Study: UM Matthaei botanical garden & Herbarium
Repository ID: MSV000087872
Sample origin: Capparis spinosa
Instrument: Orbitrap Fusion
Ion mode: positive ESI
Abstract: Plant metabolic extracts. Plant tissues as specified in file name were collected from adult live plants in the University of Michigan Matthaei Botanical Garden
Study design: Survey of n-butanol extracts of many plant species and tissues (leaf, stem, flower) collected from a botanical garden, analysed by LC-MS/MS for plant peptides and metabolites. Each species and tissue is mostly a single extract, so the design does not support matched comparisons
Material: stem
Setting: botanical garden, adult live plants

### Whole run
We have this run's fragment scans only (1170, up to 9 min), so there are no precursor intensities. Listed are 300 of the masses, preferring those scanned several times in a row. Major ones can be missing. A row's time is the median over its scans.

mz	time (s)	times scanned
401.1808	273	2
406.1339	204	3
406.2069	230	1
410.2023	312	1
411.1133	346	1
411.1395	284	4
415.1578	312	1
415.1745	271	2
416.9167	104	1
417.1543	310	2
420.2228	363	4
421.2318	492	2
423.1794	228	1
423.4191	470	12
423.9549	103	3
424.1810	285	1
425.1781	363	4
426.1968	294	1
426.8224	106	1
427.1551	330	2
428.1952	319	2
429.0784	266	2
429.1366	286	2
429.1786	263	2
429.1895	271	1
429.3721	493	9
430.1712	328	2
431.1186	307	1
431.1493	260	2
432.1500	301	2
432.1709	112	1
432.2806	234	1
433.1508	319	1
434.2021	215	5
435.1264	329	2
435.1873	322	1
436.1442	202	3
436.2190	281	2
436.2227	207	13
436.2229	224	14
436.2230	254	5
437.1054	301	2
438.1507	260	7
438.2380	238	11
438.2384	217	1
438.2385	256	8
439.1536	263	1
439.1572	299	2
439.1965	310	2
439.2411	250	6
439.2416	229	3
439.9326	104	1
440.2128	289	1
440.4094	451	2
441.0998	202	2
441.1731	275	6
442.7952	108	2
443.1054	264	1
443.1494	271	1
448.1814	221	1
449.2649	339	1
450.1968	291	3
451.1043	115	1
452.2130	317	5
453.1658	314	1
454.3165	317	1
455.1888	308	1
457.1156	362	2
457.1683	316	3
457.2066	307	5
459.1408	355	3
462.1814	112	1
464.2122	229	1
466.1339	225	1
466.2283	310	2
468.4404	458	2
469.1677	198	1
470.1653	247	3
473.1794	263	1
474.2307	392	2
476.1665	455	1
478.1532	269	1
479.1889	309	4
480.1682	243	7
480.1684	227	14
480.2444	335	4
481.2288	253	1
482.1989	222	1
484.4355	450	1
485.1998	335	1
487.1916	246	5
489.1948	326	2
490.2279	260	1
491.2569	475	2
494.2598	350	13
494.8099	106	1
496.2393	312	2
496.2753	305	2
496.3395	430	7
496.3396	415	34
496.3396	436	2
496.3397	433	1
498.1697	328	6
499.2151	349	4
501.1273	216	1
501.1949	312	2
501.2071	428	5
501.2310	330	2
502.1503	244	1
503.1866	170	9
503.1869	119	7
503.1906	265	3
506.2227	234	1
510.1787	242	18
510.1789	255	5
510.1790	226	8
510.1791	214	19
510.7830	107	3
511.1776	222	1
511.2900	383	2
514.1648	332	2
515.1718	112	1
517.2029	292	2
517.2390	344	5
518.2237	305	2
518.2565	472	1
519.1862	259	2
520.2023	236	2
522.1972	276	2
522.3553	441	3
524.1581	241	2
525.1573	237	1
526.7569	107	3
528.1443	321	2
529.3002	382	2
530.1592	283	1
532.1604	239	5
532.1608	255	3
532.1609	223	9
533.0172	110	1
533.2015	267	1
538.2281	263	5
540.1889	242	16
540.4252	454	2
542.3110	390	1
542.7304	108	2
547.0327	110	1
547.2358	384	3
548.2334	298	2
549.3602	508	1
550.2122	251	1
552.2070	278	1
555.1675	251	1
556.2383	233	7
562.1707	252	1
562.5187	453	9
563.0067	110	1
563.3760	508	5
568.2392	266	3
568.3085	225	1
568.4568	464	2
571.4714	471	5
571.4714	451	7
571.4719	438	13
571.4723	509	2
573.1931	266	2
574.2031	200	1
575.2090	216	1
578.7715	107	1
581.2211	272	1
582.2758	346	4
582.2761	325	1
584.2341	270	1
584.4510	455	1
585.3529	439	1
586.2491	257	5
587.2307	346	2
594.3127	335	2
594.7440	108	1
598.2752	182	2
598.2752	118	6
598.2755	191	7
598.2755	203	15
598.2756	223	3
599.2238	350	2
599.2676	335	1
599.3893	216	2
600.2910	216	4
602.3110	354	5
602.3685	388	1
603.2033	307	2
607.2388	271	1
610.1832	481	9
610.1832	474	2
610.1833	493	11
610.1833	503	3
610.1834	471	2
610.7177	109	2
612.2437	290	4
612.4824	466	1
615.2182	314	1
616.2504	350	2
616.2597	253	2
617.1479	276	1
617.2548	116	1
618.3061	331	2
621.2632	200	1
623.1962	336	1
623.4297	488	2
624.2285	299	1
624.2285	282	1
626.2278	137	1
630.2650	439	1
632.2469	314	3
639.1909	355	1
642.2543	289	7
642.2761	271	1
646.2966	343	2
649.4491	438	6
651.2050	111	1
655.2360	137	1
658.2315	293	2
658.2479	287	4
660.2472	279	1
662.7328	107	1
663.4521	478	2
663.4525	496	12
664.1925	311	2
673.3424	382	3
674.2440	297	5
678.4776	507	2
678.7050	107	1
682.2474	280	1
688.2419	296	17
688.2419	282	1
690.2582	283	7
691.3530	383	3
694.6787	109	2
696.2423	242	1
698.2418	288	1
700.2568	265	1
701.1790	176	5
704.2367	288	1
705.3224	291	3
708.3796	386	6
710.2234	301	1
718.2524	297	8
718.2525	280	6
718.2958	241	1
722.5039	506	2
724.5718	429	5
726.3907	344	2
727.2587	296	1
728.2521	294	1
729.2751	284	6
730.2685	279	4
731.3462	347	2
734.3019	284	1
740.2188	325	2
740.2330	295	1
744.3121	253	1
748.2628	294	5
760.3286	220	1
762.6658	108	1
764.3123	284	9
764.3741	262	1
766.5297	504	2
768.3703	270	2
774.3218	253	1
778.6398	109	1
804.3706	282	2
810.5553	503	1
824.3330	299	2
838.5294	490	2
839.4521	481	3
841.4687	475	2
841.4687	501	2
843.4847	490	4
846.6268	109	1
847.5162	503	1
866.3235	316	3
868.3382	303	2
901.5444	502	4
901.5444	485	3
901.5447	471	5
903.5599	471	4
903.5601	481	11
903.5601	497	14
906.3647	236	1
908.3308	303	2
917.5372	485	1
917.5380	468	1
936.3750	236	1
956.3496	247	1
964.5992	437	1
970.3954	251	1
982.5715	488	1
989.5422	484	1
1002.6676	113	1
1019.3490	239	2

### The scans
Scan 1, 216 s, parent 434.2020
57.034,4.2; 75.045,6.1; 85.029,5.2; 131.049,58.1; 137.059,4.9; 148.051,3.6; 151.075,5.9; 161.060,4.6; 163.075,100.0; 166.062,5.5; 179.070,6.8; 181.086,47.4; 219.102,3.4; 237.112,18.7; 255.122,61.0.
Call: Tentatively COc1cc(C=CCO)ccc1OC(CO)COC1OC(CO)C(O)C(O)C1O or a related isomer (C19H28O10, [M+NH4]+).
Candidates for C19H28O10 [M+NH4]+, with the chance of each: COc1cc(C=CCO)ccc1OC(CO)COC1OC(CO)C(O)C(O)C1O (0.28); COc1cc(C=CCOC(CO)COC2OC(CO)C(O)C(O)C2O)ccc1O (0.13); none of these (0.59)

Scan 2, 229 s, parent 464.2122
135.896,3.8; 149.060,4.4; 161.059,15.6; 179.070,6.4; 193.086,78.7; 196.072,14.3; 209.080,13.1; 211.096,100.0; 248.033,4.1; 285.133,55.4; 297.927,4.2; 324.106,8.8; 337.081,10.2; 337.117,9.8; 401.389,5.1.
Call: Tentatively COc1cc(C=CCO)cc(OC)c1OC(CO)COC1OC(CO)C(O)C(O)C1O or a related isomer (C20H30O11, [M+NH4]+).
Candidates for C20H30O11 [M+NH4]+, with the chance of each: COc1cc(C=CCO)cc(OC)c1OC(CO)COC1OC(CO)C(O)C(O)C1O (0.39); none of these (0.61)

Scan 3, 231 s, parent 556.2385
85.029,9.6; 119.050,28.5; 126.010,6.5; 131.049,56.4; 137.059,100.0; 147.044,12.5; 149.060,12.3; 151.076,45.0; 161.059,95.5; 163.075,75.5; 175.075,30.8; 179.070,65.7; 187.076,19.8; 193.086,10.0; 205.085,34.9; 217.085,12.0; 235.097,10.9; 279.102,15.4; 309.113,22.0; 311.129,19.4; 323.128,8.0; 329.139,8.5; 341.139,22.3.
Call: Tentatively COc1cc(C(OC2OC(CO)C(O)C(O)C2O)C(CO)Oc2ccc(C=CCO)cc2OC)ccc1O or a related isomer (C26H34O12, [M+NH4]+).

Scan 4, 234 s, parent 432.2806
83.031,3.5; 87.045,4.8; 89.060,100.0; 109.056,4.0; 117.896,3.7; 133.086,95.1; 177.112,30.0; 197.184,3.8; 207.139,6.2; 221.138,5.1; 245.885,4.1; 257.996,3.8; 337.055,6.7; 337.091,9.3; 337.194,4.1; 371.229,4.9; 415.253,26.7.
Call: Losses from the precursor: NH3 to 415.253. [M+NH4]+ of C18H38O10, probably Nonaethylene glycol, OCCOCCOCCOCCOCCOCCOCCOCCOCCO. Likely class: Organooxygen compounds.
Candidates for C18H38O10 [M+NH4]+, with the chance of each: Nonaethylene glycol, OCCOCCOCCOCCOCCOCCOCCOCCOCCO (0.86); none of these (0.14)

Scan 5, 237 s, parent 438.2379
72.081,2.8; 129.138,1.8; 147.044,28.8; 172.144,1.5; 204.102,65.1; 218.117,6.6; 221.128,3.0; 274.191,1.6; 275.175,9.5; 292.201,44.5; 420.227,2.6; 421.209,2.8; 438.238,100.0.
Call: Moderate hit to Dicoumaroyl Spermidine, C(CCCNC(=O)C=Cc1ccc(O)cc1)NCCCNC(=O)C=Cc1ccc(O)cc1; C25H31N3O4 as [M+H]+. The formula is firmer than the structure. Class: Benzene and substituted derivatives.

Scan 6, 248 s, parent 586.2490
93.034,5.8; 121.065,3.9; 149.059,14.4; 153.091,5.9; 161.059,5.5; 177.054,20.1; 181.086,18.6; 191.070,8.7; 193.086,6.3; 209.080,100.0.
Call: Peaks explained: 209.080 C11H13O4+, 193.086 C11H13O3+, 191.070 C11H11O3+, 181.086 C10H13O3+, 177.054 C10H9O3+, 149.059 C9H9O2+. Tentatively Citrusin B, COc1cc(C(O)C(CO)Oc2c(OC)cc(C=CCO)cc2OC)ccc1OC1OC(CO)C(O)C(O)C1O or a related isomer (C27H36O13, [M+NH4]+).
Candidates for C27H36O13 [M+NH4]+, with the chance of each: Citrusin B, COc1cc(C(O)C(CO)Oc2c(OC)cc(C=CCO)cc2OC)ccc1OC1OC(CO)C(O)C(O)C1O (0.30); Guaiacylglycerol beta-sinapyl ether 7-O-glucoside, COc1cc(C(OC2OC(CO)C(O)C(O)C2O)C(CO)Oc2c(OC)cc(C=CCO)cc2OC)ccc1O (0.11); COc1cc(C(O)C(CO)Oc2c(OC)cc(C=CCOC3OC(CO)C(O)C(O)C3O)cc2OC)ccc1O (0.03); none of these (0.56)

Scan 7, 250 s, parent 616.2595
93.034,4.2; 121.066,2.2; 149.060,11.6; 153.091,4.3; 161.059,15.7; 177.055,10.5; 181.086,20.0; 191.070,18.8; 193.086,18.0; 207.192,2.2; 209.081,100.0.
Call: Tentatively COc1cc(C=CCO)cc(OC)c1OC(CO)C(O)c1cc(OC)c(OC2OC(CO)C(O)C(O)C2O)c(OC)c1 or a related isomer (C28H38O14, [M+NH4]+). Likely class: Lignan glycosides.
Candidates for C28H38O14 [M+NH4]+, with the chance of each: COc1cc(C=CCO)cc(OC)c1OC(CO)C(O)c1cc(OC)c(OC2OC(CO)C(O)C(O)C2O)c(OC)c1 (0.11); COc1cc(C(O)C(COC2OC(CO)C(O)C(O)C2O)Oc2c(OC)cc(C=CCO)cc2OC)cc(OC)c1O (0.09); COc1cc(C(O)C(CO)Oc2c(OC)cc(C=CCOC3OC(CO)C(O)C(O)C3O)cc2OC)cc(OC)c1O (0.04); COc1cc(C(O)C(COC2C(O)OC(CO)C(O)C2O)Oc2c(OC)cc(C=CCO)cc2OC)cc(OC)c1O (0.03); none of these (0.73)

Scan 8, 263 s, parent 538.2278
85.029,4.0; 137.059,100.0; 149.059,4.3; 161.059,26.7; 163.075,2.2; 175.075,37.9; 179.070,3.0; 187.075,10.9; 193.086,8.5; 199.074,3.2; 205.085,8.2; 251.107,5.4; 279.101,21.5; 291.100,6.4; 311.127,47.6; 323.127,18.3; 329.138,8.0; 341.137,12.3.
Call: Assigned ions: 311.127 C19H19O4+, 175.075 C11H11O2+, 161.059 C10H9O2+, 137.059 C8H9O2+. [M+NH4]+ of C26H32O11. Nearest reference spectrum Dehydrodiconiferyl alcohol 4-O-beta-D-glucopyranoside, COc1cc(C2Oc3c(OC)cc(C=CCO)cc3C2CO)ccc1OC1OC(CO)C(O)C(O)C1O; the fit is partial, so an isomer is as likely. Class: Phenylpropanoids and polyketides > 2-arylbenzofuran flavonoids.

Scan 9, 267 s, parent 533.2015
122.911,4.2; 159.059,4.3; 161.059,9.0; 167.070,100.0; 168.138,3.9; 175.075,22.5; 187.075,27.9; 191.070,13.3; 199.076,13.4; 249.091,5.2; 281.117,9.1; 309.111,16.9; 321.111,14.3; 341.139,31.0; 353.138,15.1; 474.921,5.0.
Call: Losses from the precursor: C6H12O6 to 353.138. Tentatively COc1cc(C2Oc3c(OC)cc(C=CCO)cc3C2COC2OC(CO)C(O)C(O)C2O)cc(OC)c1O or a related isomer (C27H34O12, [M+H-H2O]+). Likely class: 2-arylbenzofuran flavonoids.

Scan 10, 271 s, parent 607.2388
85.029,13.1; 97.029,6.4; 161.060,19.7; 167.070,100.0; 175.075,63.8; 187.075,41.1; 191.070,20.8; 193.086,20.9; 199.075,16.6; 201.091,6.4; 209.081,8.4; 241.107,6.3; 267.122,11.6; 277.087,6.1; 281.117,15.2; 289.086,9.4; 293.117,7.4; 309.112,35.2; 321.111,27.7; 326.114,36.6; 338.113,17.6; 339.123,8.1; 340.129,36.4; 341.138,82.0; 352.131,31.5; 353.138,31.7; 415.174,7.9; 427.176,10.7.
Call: Losses from the precursor: C6H12O6 to 427.176. Assigned product ions: 353.138 C21H21O5+, 341.138 C20H21O5+, 309.112 C19H17O4+, 187.075 C12H11O2+, 175.075 C11H11O2+, 167.070 C9H11O3+. Tentatively Woorenoside II, COc1cc(C2Oc3c(OC)cc(C=CCOC4OC(CO)C(O)C(O)C4O)cc3C2COC(C)=O)cc(OC)c1OC or a related isomer (C30H38O13, [M+H]+). Likely class: 2-arylbenzofuran flavonoids.

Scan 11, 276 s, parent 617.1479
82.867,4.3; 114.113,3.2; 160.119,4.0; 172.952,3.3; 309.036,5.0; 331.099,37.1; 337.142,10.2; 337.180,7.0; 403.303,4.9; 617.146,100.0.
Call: Assigned ions: 337.180 C22H25O3+, 331.099 C12H20NaO9+. Tentatively kaempferol-3-O-rutinoside, CC1OC(OCC2OC(Oc3c(-c4ccc(O)cc4)oc4cc(O)cc(O)c4c3=O)C(O)C(O)C2O)C(O)C(O)C1O or a related isomer (C27H30O15, [M+Na]+).

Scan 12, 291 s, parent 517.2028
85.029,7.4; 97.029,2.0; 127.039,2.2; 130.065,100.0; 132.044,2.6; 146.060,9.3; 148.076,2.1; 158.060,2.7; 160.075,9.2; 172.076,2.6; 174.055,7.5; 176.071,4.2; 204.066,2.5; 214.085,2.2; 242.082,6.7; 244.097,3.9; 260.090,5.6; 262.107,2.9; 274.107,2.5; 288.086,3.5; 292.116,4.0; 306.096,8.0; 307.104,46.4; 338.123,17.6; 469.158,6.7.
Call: Tentatively O=C(O)Cc1cn(C2OC(CO)C(O)C(O)C2OC2OC(CO)C(O)C(O)C2O)c2ccccc12 or a related isomer (C22H29NO12, [M+NH4]+).

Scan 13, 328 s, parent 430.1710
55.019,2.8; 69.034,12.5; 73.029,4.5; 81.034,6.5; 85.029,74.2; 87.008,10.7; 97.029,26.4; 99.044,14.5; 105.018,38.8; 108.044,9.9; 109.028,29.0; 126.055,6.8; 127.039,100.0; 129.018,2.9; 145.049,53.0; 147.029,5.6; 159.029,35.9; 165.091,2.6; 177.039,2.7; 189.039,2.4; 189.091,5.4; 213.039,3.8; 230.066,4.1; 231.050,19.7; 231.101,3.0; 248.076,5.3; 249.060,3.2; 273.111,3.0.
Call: Fragments: 159.029 C6H7O5+, 145.049 C6H9O4+, 127.039 C6H7O3+, 109.028 C6H5O2+, 105.018 C3H5O4+, 85.029 C4H5O2+. Tentatively C=CCc1ccc(OC2OC(COC(=O)CC(=O)O)C(O)C(O)C2O)c(OC)c1 or a related isomer (C19H24O10, [M+NH4]+).
Candidates for C19H24O10 [M+NH4]+, with the chance of each: C=CCc1ccc(OC2OC(COC(=O)CC(=O)O)C(O)C(O)C2O)c(OC)c1 (0.26); none of these (0.74)

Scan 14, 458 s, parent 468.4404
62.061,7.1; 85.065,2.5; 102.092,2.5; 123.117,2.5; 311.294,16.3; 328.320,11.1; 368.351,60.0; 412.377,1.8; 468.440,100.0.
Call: Likely CCCCCCCCCCCCCCCCCC(=O)OCCN1C(C)(C)CC(O)CC1(C)C or a close isomer (C29H57NO3, [M+H]+). Likely class: Fatty Acyls.

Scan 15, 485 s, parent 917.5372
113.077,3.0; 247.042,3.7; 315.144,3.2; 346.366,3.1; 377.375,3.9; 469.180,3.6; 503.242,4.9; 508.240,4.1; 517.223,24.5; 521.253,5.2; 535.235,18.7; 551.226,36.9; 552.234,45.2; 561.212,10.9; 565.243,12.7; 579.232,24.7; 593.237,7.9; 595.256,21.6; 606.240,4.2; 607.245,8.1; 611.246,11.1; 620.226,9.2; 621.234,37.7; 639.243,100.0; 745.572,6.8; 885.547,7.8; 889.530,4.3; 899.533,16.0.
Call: Tentatively CCCCOCCOCC(O)COc1ccc(C(C)(C)c2ccc(OCC3CO3)cc2)cc1 (C27H38O6, [2M+H]+). This ion alone may not settle the call.

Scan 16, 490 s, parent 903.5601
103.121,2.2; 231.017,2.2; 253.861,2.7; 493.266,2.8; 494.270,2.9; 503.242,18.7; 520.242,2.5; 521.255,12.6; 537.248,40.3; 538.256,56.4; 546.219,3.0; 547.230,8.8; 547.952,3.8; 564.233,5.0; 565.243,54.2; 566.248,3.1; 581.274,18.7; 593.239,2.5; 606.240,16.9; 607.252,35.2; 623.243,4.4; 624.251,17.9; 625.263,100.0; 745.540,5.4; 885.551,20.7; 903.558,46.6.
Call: Losses from the precursor: H2O to 885.551. Tentatively C=Cc1c(C)c2cc3nc(c4c5nc(cc6[nH]c(cc1[nH]2)c(C)c6CC)C(C)=C5C(=O)OC4(O)C(=O)OC)C(CCC(=O)OCC=C(C)CCCC(C)CCCC(C)CCCC(C)C)C3C or a related isomer (C55H74N4O7, [M+H]+). Likely class: Tetrapyrroles and derivatives.

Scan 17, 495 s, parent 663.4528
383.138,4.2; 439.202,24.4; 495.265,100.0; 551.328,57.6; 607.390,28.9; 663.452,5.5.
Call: Neutral formula C42H63O4P ([M+H]+); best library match Tris(2,4-di-tert-butylphenyl)phosphate, SMILES CC(C)(C)c1ccc(OP(=O)(Oc2ccc(C(C)(C)C)cc2C(C)(C)C)Oc2ccc(C(C)(C)C)cc2C(C)(C)C)c(C(C)(C)C)c1. Class: Organic acids and derivatives > Organic phosphoric acids and derivatives.

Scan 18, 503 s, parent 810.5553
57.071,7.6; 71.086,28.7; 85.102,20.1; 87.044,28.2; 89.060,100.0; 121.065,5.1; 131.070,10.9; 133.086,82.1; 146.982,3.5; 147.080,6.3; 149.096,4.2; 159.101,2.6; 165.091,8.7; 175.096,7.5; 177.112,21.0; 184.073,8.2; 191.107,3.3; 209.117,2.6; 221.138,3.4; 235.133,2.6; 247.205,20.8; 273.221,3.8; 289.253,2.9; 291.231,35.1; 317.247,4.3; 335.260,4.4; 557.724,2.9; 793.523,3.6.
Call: Tentatively CCCCCCCCCc1ccc(OCCOCCOCCOCCOCCOCCOCCOCCOCCOCCOCCOCCOCCO)cc1 or a related isomer (C41H76O14, [M+NH4]+).
Candidates for C41H76O14 [M+NH4]+, with the chance of each: CCCCCCCCCc1ccc(OCCOCCOCCOCCOCCOCCOCCOCCOCCOCCOCCOCCOCCO)cc1 (0.23); CCCCCCC(C)(C)c1ccc(OCCOCCOCCOCCOCCOCCOCCOCCOCCOCCOCCOCCOCCO)cc1 (0.05); CCC(C)CCC(CC)c1ccc(OCCOCCOCCOCCOCCOCCOCCOCCOCCOCCOCCOCCOCCO)cc1 (0.05); CCCCCC(C)(CC)c1ccc(OCCOCCOCCOCCOCCOCCOCCOCCOCCOCCOCCOCCOCCO)cc1 (0.03); none of these (0.64)

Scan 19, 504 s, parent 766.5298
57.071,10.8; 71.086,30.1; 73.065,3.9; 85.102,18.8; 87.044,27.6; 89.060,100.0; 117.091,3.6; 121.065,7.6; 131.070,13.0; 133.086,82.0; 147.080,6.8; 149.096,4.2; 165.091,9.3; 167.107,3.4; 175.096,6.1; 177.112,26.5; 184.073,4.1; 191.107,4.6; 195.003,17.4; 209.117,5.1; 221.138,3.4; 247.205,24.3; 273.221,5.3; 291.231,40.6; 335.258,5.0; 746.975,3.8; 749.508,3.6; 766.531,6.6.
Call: Tentatively CCCCCCCCCc1ccc(OCCOCCOCCOCCOCCOCCOCCOCCOCCOCCOCCOCCO)cc1 or a related isomer (C39H72O13, [M+NH4]+).
Candidates for C39H72O13 [M+NH4]+, with the chance of each: CCCCCCCCCc1ccc(OCCOCCOCCOCCOCCOCCOCCOCCOCCOCCOCCOCCO)cc1 (0.33); CCCCCCC(C)(C)c1ccc(OCCOCCOCCOCCOCCOCCOCCOCCOCCOCCOCCOCCO)cc1 (0.04); none of these (0.63)

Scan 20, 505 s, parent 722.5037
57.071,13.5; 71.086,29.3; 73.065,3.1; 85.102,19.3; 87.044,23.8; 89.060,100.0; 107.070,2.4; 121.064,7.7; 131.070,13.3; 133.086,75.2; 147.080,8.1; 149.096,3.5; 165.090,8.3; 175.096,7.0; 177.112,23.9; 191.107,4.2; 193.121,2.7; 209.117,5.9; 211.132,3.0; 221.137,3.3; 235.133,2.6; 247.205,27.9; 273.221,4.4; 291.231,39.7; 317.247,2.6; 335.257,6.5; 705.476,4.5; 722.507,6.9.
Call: Fragment formulas: 291.231 C19H31O2+, 133.086 C6H13O3+, 89.060 C4H9O2+. Tentatively CCCCCCCCCc1ccc(OCCOCCOCCOCCOCCOCCOCCOCCOCCOCCOCCO)cc1 or a related isomer (C37H68O12, [M+NH4]+). Likely class: Phenol ethers.
Candidates for C37H68O12 [M+NH4]+, with the chance of each: CCCCCCCCCc1ccc(OCCOCCOCCOCCOCCOCCOCCOCCOCCOCCOCCO)cc1 (0.37); CCCCCCC(C)(C)c1ccc(OCCOCCOCCOCCOCCOCCOCCOCCOCCOCCOCCO)cc1 (0.11); CCC(C)CCC(CC)c1ccc(OCCOCCOCCOCCOCCOCCOCCOCCOCCOCCOCCO)cc1 (0.06); none of these (0.46)

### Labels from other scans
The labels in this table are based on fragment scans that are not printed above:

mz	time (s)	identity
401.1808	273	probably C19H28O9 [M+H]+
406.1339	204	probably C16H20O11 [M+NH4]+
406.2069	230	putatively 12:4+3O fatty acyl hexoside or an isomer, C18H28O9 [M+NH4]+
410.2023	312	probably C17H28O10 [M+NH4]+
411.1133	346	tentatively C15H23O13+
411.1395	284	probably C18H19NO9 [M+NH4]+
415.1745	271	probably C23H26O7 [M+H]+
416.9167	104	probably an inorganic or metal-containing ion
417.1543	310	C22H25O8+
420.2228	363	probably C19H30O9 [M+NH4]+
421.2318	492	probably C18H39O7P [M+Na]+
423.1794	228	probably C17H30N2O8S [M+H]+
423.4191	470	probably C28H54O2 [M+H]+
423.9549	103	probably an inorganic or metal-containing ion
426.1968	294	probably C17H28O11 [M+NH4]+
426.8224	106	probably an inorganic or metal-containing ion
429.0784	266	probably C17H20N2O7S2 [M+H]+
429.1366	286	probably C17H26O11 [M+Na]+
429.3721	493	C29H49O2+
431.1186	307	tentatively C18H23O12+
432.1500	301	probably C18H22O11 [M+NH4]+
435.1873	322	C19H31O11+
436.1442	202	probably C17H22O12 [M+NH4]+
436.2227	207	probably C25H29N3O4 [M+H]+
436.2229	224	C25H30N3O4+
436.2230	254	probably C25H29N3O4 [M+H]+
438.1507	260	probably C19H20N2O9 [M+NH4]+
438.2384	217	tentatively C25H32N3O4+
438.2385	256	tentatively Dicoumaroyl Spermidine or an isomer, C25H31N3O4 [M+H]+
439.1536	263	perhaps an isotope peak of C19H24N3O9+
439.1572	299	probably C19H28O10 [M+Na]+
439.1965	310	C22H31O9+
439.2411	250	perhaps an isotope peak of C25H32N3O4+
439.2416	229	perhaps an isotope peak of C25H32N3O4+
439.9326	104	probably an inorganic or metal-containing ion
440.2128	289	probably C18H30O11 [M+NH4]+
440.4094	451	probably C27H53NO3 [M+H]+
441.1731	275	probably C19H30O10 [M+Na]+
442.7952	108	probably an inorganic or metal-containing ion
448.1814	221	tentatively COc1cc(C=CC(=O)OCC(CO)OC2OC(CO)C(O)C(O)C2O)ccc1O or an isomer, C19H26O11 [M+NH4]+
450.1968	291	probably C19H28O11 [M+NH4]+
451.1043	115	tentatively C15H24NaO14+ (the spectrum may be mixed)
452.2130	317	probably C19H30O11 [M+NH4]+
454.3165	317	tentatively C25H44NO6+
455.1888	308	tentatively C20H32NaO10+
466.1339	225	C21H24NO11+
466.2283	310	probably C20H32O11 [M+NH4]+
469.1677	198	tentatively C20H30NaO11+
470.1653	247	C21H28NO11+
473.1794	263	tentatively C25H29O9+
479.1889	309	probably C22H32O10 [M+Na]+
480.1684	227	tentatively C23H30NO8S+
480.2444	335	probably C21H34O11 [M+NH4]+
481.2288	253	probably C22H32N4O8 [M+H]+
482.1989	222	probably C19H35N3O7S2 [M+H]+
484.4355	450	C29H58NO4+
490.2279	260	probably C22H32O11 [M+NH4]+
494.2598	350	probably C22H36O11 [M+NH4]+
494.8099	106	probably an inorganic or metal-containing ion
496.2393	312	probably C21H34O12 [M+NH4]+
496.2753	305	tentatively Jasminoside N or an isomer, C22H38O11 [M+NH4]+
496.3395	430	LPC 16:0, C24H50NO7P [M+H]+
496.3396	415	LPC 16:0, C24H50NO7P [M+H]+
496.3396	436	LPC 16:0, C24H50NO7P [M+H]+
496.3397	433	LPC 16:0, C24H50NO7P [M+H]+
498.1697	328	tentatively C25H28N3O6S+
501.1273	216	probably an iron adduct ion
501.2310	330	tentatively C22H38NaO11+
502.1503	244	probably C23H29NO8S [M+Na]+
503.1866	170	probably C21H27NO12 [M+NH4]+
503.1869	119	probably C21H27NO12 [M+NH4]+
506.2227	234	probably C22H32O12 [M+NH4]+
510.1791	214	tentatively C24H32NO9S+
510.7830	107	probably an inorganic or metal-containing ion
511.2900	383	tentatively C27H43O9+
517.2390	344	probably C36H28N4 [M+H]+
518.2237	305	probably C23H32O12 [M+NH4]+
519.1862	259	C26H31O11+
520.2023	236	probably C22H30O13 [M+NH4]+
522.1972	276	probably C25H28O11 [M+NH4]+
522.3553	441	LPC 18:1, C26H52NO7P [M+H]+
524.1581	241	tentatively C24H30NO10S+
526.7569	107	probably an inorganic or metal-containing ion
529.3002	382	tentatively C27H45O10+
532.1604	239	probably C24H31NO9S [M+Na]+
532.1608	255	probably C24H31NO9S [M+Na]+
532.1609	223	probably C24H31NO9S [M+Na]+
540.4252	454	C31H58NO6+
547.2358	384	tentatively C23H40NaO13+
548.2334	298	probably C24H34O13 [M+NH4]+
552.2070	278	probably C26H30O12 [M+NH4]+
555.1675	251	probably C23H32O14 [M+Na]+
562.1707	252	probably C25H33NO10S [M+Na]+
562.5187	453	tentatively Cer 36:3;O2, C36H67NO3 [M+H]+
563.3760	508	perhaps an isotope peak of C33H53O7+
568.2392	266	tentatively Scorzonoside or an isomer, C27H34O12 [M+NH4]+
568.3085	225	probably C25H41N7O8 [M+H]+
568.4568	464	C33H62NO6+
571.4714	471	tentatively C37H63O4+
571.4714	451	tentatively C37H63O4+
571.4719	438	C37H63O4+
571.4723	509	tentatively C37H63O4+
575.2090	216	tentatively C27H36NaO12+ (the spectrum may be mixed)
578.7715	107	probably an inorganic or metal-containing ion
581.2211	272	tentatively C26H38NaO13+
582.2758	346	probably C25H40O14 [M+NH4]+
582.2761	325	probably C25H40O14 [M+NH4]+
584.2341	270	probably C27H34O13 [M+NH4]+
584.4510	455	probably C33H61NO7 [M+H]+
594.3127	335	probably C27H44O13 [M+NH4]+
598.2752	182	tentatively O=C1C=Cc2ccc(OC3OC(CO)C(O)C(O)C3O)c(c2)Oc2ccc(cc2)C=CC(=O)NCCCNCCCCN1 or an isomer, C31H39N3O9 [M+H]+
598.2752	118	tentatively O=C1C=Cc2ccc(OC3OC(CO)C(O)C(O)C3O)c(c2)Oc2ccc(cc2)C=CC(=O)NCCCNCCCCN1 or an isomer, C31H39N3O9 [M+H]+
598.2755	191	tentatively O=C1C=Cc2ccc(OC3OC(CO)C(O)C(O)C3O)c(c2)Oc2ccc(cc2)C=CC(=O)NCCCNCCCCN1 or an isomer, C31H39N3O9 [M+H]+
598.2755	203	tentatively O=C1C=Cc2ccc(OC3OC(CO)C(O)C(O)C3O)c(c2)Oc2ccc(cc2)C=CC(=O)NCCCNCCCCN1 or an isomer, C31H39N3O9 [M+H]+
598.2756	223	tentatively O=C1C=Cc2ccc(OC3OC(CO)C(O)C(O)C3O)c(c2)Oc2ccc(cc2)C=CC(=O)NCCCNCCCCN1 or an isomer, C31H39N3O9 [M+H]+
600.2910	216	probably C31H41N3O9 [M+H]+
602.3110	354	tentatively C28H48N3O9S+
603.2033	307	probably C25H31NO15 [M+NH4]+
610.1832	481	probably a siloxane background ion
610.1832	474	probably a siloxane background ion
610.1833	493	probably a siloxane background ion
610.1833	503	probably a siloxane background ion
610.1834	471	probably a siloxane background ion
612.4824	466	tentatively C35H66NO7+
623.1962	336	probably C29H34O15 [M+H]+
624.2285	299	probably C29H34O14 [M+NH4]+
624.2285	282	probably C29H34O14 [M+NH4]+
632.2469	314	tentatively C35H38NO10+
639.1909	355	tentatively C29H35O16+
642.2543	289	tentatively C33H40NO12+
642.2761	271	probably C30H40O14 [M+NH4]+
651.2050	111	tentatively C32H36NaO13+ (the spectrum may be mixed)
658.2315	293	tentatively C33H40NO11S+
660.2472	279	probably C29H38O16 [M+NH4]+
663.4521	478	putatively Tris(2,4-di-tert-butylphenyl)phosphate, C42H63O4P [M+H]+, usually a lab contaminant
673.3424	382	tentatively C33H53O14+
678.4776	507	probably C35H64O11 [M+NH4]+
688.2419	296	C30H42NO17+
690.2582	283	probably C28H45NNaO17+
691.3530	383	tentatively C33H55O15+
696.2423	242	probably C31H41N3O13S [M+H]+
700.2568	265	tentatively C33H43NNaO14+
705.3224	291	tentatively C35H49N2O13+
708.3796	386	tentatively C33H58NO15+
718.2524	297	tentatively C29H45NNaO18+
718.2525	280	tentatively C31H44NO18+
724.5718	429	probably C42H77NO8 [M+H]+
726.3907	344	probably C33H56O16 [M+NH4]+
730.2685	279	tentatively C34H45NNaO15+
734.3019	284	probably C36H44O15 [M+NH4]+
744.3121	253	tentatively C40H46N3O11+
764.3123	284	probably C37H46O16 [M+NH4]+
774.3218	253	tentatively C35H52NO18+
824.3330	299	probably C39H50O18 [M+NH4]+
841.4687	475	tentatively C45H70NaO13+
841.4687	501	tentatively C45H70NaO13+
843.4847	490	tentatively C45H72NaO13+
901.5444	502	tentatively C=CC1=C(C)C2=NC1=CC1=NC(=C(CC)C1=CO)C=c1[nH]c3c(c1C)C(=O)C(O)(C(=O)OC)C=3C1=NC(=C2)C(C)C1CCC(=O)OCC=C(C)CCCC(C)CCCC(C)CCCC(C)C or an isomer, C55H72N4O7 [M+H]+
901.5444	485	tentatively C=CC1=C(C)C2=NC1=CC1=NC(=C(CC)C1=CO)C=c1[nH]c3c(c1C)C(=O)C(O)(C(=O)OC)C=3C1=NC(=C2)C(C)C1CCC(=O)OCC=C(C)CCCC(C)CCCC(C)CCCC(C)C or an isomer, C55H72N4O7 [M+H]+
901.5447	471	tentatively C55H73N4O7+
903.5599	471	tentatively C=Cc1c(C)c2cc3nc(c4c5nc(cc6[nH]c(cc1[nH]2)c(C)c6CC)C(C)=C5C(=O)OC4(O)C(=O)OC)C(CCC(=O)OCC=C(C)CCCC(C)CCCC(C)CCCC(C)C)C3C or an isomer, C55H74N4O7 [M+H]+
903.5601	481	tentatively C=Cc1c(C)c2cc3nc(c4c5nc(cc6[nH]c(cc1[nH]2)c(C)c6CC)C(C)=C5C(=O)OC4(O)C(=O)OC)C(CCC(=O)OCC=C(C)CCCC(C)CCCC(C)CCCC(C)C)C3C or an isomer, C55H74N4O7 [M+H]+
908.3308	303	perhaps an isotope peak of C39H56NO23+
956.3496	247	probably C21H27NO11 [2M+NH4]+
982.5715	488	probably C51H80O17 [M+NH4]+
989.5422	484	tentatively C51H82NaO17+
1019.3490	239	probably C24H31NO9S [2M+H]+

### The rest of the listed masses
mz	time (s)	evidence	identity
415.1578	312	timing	probably [M+Na]+ of the molecule that gives 410.2023 (C17H28O10)
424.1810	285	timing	probably [M+NH4]+ of the molecule that gives 429.1366 (C17H26O11)
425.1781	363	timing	probably [M+Na]+ of the molecule that gives 420.2228 (C19H30O9)
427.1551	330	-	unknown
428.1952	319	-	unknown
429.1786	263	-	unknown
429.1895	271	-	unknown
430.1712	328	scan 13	tentatively C=CCc1ccc(OC2OC(COC(=O)CC(=O)O)C(O)C(O)C2O)c(OC)c1 or an isomer, C19H24O10 [M+NH4]+
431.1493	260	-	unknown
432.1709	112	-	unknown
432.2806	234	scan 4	likely Nonaethylene glycol, C18H38O10 [M+NH4]+, usually a lab contaminant
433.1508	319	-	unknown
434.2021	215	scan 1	tentatively COc1cc(C=CCO)ccc1OC(CO)COC1OC(CO)C(O)C(O)C1O or an isomer, C19H28O10 [M+NH4]+
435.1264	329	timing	probably [M+Na]+ of the molecule that gives 430.1712 (C19H24O10)
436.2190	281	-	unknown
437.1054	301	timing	probably [M+Na]+ of the molecule that gives 432.1500 (C18H22O11)
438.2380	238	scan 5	tentatively Dicoumaroyl Spermidine or an isomer, C25H31N3O4 [M+H]+
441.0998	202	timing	probably [M+Na]+ of the molecule that gives 436.1442 (C17H22O12)
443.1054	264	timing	probably [M+Na]+ of the molecule that gives 438.1507 (C19H20N2O9)
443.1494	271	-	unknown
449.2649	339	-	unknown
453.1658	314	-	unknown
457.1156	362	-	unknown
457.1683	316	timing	probably [M+Na]+ of the molecule that gives 452.2130 (C19H30O11)
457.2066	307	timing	probably [M+H]+ of the molecule that gives 479.1889 (C22H32O10)
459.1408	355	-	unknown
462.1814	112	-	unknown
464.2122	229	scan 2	tentatively COc1cc(C=CCO)cc(OC)c1OC(CO)COC1OC(CO)C(O)C(O)C1O or an isomer, C20H30O11 [M+NH4]+
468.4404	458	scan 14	likely CCCCCCCCCCCCCCCCCC(=O)OCCN1C(C)(C)CC(O)CC1(C)C or an isomer, C29H57NO3 [M+H]+, usually a lab contaminant
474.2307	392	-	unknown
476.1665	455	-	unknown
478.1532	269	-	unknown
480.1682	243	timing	probably [M+H]+ of the molecule that gives 502.1503 (C23H29NO8S)
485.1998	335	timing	probably [M+Na]+ of the molecule that gives 480.2444 (C21H34O11)
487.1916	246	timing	probably [M+NH4]+ of the molecule that gives 956.3496 (C21H27NO11)
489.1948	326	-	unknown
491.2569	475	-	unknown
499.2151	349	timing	probably [M+Na]+ of the molecule that gives 494.2598 (C22H36O11)
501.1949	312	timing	probably [M+Na]+ of the molecule that gives 496.2393 (C21H34O12)
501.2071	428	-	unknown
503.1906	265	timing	probably [M+H-H2O]+ of the molecule that gives 538.2281 (C26H32O11)
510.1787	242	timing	probably [M+H]+ of the molecule that gives 532.1604 (C24H31NO9S)
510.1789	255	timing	probably [M+H]+ of the molecule that gives 532.1608 (C24H31NO9S)
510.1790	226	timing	probably [M+H]+ of the molecule that gives 532.1609 (C24H31NO9S)
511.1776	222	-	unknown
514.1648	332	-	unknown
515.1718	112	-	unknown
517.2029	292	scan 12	tentatively O=C(O)Cc1cn(C2OC(CO)C(O)C(O)C2OC2OC(CO)C(O)C(O)C2O)c2ccccc12 or an isomer, C22H29NO12 [M+NH4]+
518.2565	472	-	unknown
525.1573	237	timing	probably [M+Na]+ of the molecule that gives 520.2023 (C22H30O13)
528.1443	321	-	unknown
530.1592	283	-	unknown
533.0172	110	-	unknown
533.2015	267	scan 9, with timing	tentatively COc1cc(C2Oc3c(OC)cc(C=CCO)cc3C2COC2OC(CO)C(O)C(O)C2O)cc(OC)c1O or an isomer, C27H34O12 [M+H-H2O]+, though it may just be [M+H-H2O]+ of the molecule that gives 568.2392 (tentatively Scorzonoside or an isomer)
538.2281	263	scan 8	tentatively Dehydrodiconiferyl alcohol 4-O-beta-D-glucopyranoside or an isomer, C26H32O11 [M+NH4]+
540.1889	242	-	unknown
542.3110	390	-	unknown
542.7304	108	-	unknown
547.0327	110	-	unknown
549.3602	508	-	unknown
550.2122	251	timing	probably [M+NH4]+ of the molecule that gives 555.1675 (C23H32O14)
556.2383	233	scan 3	tentatively COc1cc(C(OC2OC(CO)C(O)C(O)C2O)C(CO)Oc2ccc(C=CCO)cc2OC)ccc1O or an isomer, C26H34O12 [M+NH4]+
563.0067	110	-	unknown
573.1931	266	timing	probably [M+Na]+ of the molecule that gives 568.2392 (tentatively Scorzonoside or an isomer)
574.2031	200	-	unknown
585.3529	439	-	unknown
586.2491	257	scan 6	tentatively Citrusin B or an isomer, C27H36O13 [M+NH4]+
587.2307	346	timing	probably [M+Na]+ of the molecule that gives 582.2758 (C25H40O14)
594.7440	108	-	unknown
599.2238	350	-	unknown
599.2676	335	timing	probably [M+Na]+ of the molecule that gives 594.3127 (C27H44O13)
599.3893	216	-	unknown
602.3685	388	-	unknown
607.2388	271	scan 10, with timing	tentatively Woorenoside II or an isomer, C30H38O13 [M+H]+, though it may just be [M+H-H2O]+ of the molecule that gives 642.2761 (C30H40O14)
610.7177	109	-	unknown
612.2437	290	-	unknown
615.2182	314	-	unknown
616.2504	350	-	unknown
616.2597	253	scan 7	tentatively COc1cc(C=CCO)cc(OC)c1OC(CO)C(O)c1cc(OC)c(OC2OC(CO)C(O)C(O)C2O)c(OC)c1 or an isomer, C28H38O14 [M+NH4]+
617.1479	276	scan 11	tentatively kaempferol-3-O-rutinoside or an isomer, C27H30O15 [M+Na]+
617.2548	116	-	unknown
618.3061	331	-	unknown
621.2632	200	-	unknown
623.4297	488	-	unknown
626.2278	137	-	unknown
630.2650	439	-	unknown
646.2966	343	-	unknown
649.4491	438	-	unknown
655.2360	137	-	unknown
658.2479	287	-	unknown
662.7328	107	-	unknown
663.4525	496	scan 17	putatively Tris(2,4-di-tert-butylphenyl)phosphate, C42H63O4P [M+H]+, usually a lab contaminant
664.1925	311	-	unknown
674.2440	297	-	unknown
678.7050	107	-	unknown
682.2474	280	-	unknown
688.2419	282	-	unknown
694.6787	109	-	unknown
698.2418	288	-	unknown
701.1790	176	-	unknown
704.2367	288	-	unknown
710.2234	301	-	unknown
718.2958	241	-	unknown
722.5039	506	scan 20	tentatively CCCCCCCCCc1ccc(OCCOCCOCCOCCOCCOCCOCCOCCOCCOCCOCCO)cc1 or an isomer, C37H68O12 [M+NH4]+, usually a lab contaminant
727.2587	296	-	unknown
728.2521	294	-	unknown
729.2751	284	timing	probably [M+H-H2O]+ of the molecule that gives 764.3123 (C37H46O16)
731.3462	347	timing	probably [M+Na]+ of the molecule that gives 726.3907 (C33H56O16)
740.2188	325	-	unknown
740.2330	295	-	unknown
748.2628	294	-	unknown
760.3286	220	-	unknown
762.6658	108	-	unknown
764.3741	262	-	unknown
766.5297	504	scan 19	tentatively CCCCCCCCCc1ccc(OCCOCCOCCOCCOCCOCCOCCOCCOCCOCCOCCOCCO)cc1 or an isomer, C39H72O13 [M+NH4]+, usually a lab contaminant
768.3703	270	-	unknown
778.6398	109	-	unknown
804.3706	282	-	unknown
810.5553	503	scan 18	tentatively CCCCCCCCCc1ccc(OCCOCCOCCOCCOCCOCCOCCOCCOCCOCCOCCOCCOCCO)cc1 or an isomer, C41H76O14 [M+NH4]+, usually a lab contaminant
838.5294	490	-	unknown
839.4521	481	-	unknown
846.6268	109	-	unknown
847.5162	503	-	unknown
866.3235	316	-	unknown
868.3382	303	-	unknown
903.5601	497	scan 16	tentatively C=Cc1c(C)c2cc3nc(c4c5nc(cc6[nH]c(cc1[nH]2)c(C)c6CC)C(C)=C5C(=O)OC4(O)C(=O)OC)C(CCC(=O)OCC=C(C)CCCC(C)CCCC(C)CCCC(C)C)C3C or an isomer, C55H74N4O7 [M+H]+
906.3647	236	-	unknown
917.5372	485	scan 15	tentatively CCCCOCCOCC(O)COc1ccc(C(C)(C)c2ccc(OCC3CO3)cc2)cc1, C27H38O6 [2M+H]+, usually a lab contaminant
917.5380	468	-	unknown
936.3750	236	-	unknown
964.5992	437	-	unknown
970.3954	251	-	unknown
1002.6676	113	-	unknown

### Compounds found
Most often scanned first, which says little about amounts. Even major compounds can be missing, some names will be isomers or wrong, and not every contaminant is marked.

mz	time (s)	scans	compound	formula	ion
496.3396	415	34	LPC 16:0	C24H50NO7P	[M+H]+
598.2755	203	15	tentatively O=C1C=Cc2ccc(OC3OC(CO)C(O)C(O)C3O)c(c2)Oc2ccc(cc2)C=CC(=O)NCCCNCCCCN1 or an isomer	C31H39N3O9	[M+H]+
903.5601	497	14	tentatively C=Cc1c(C)c2cc3nc(c4c5nc(cc6[nH]c(cc1[nH]2)c(C)c6CC)C(C)=C5C(=O)OC4(O)C(=O)OC)C(CCC(=O)OCC=C(C)CCCC(C)CCCC(C)CCCC(C)C)C3C or an isomer	C55H74N4O7	[M+H]+
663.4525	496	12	putatively Tris(2,4-di-tert-butylphenyl)phosphate, usually a lab contaminant	C42H63O4P	[M+H]+
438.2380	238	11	tentatively Dicoumaroyl Spermidine or an isomer	C25H31N3O4	[M+H]+
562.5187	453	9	tentatively Cer 36:3;O2	C36H67NO3	[M+H]+
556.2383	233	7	tentatively COc1cc(C(OC2OC(CO)C(O)C(O)C2O)C(CO)Oc2ccc(C=CCO)cc2OC)ccc1O or an isomer	C26H34O12	[M+NH4]+
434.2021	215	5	tentatively COc1cc(C=CCO)ccc1OC(CO)COC1OC(CO)C(O)C(O)C1O or an isomer	C19H28O10	[M+NH4]+
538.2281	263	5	tentatively Dehydrodiconiferyl alcohol 4-O-beta-D-glucopyranoside or an isomer	C26H32O11	[M+NH4]+
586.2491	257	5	tentatively Citrusin B or an isomer	C27H36O13	[M+NH4]+
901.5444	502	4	tentatively C=CC1=C(C)C2=NC1=CC1=NC(=C(CC)C1=CO)C=c1[nH]c3c(c1C)C(=O)C(O)(C(=O)OC)C=3C1=NC(=C2)C(C)C1CCC(=O)OCC=C(C)CCCC(C)CCCC(C)CCCC(C)C or an isomer	C55H72N4O7	[M+H]+
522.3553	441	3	LPC 18:1	C26H52NO7P	[M+H]+
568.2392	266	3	tentatively Scorzonoside or an isomer	C27H34O12	[M+NH4]+
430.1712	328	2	tentatively C=CCc1ccc(OC2OC(COC(=O)CC(=O)O)C(O)C(O)C2O)c(OC)c1 or an isomer	C19H24O10	[M+NH4]+
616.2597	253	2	tentatively COc1cc(C=CCO)cc(OC)c1OC(CO)C(O)c1cc(OC)c(OC2OC(CO)C(O)C(O)C2O)c(OC)c1 or an isomer	C28H38O14	[M+NH4]+
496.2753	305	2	tentatively Jasminoside N or an isomer	C22H38O11	[M+NH4]+
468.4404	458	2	likely CCCCCCCCCCCCCCCCCC(=O)OCCN1C(C)(C)CC(O)CC1(C)C or an isomer, usually a lab contaminant	C29H57NO3	[M+H]+
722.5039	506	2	tentatively CCCCCCCCCc1ccc(OCCOCCOCCOCCOCCOCCOCCOCCOCCOCCOCCO)cc1 or an isomer, usually a lab contaminant	C37H68O12	[M+NH4]+
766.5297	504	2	tentatively CCCCCCCCCc1ccc(OCCOCCOCCOCCOCCOCCOCCOCCOCCOCCOCCOCCO)cc1 or an isomer, usually a lab contaminant	C39H72O13	[M+NH4]+
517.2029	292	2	tentatively O=C(O)Cc1cn(C2OC(CO)C(O)C(O)C2OC2OC(CO)C(O)C(O)C2O)c2ccccc12 or an isomer	C22H29NO12	[M+NH4]+
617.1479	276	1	tentatively kaempferol-3-O-rutinoside or an isomer	C27H30O15	[M+Na]+
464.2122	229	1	tentatively COc1cc(C=CCO)cc(OC)c1OC(CO)COC1OC(CO)C(O)C(O)C1O or an isomer	C20H30O11	[M+NH4]+
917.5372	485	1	tentatively CCCCOCCOCC(O)COc1ccc(C(C)(C)c2ccc(OCC3CO3)cc2)cc1, usually a lab contaminant	C27H38O6	[2M+H]+
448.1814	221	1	tentatively COc1cc(C=CC(=O)OCC(CO)OC2OC(CO)C(O)C(O)C2O)ccc1O or an isomer	C19H26O11	[M+NH4]+
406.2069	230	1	putatively 12:4+3O fatty acyl hexoside or an isomer	C18H28O9	[M+NH4]+
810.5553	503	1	tentatively CCCCCCCCCc1ccc(OCCOCCOCCOCCOCCOCCOCCOCCOCCOCCOCCOCCOCCO)cc1 or an isomer, usually a lab contaminant	C41H76O14	[M+NH4]+
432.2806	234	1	likely Nonaethylene glycol, usually a lab contaminant	C18H38O10	[M+NH4]+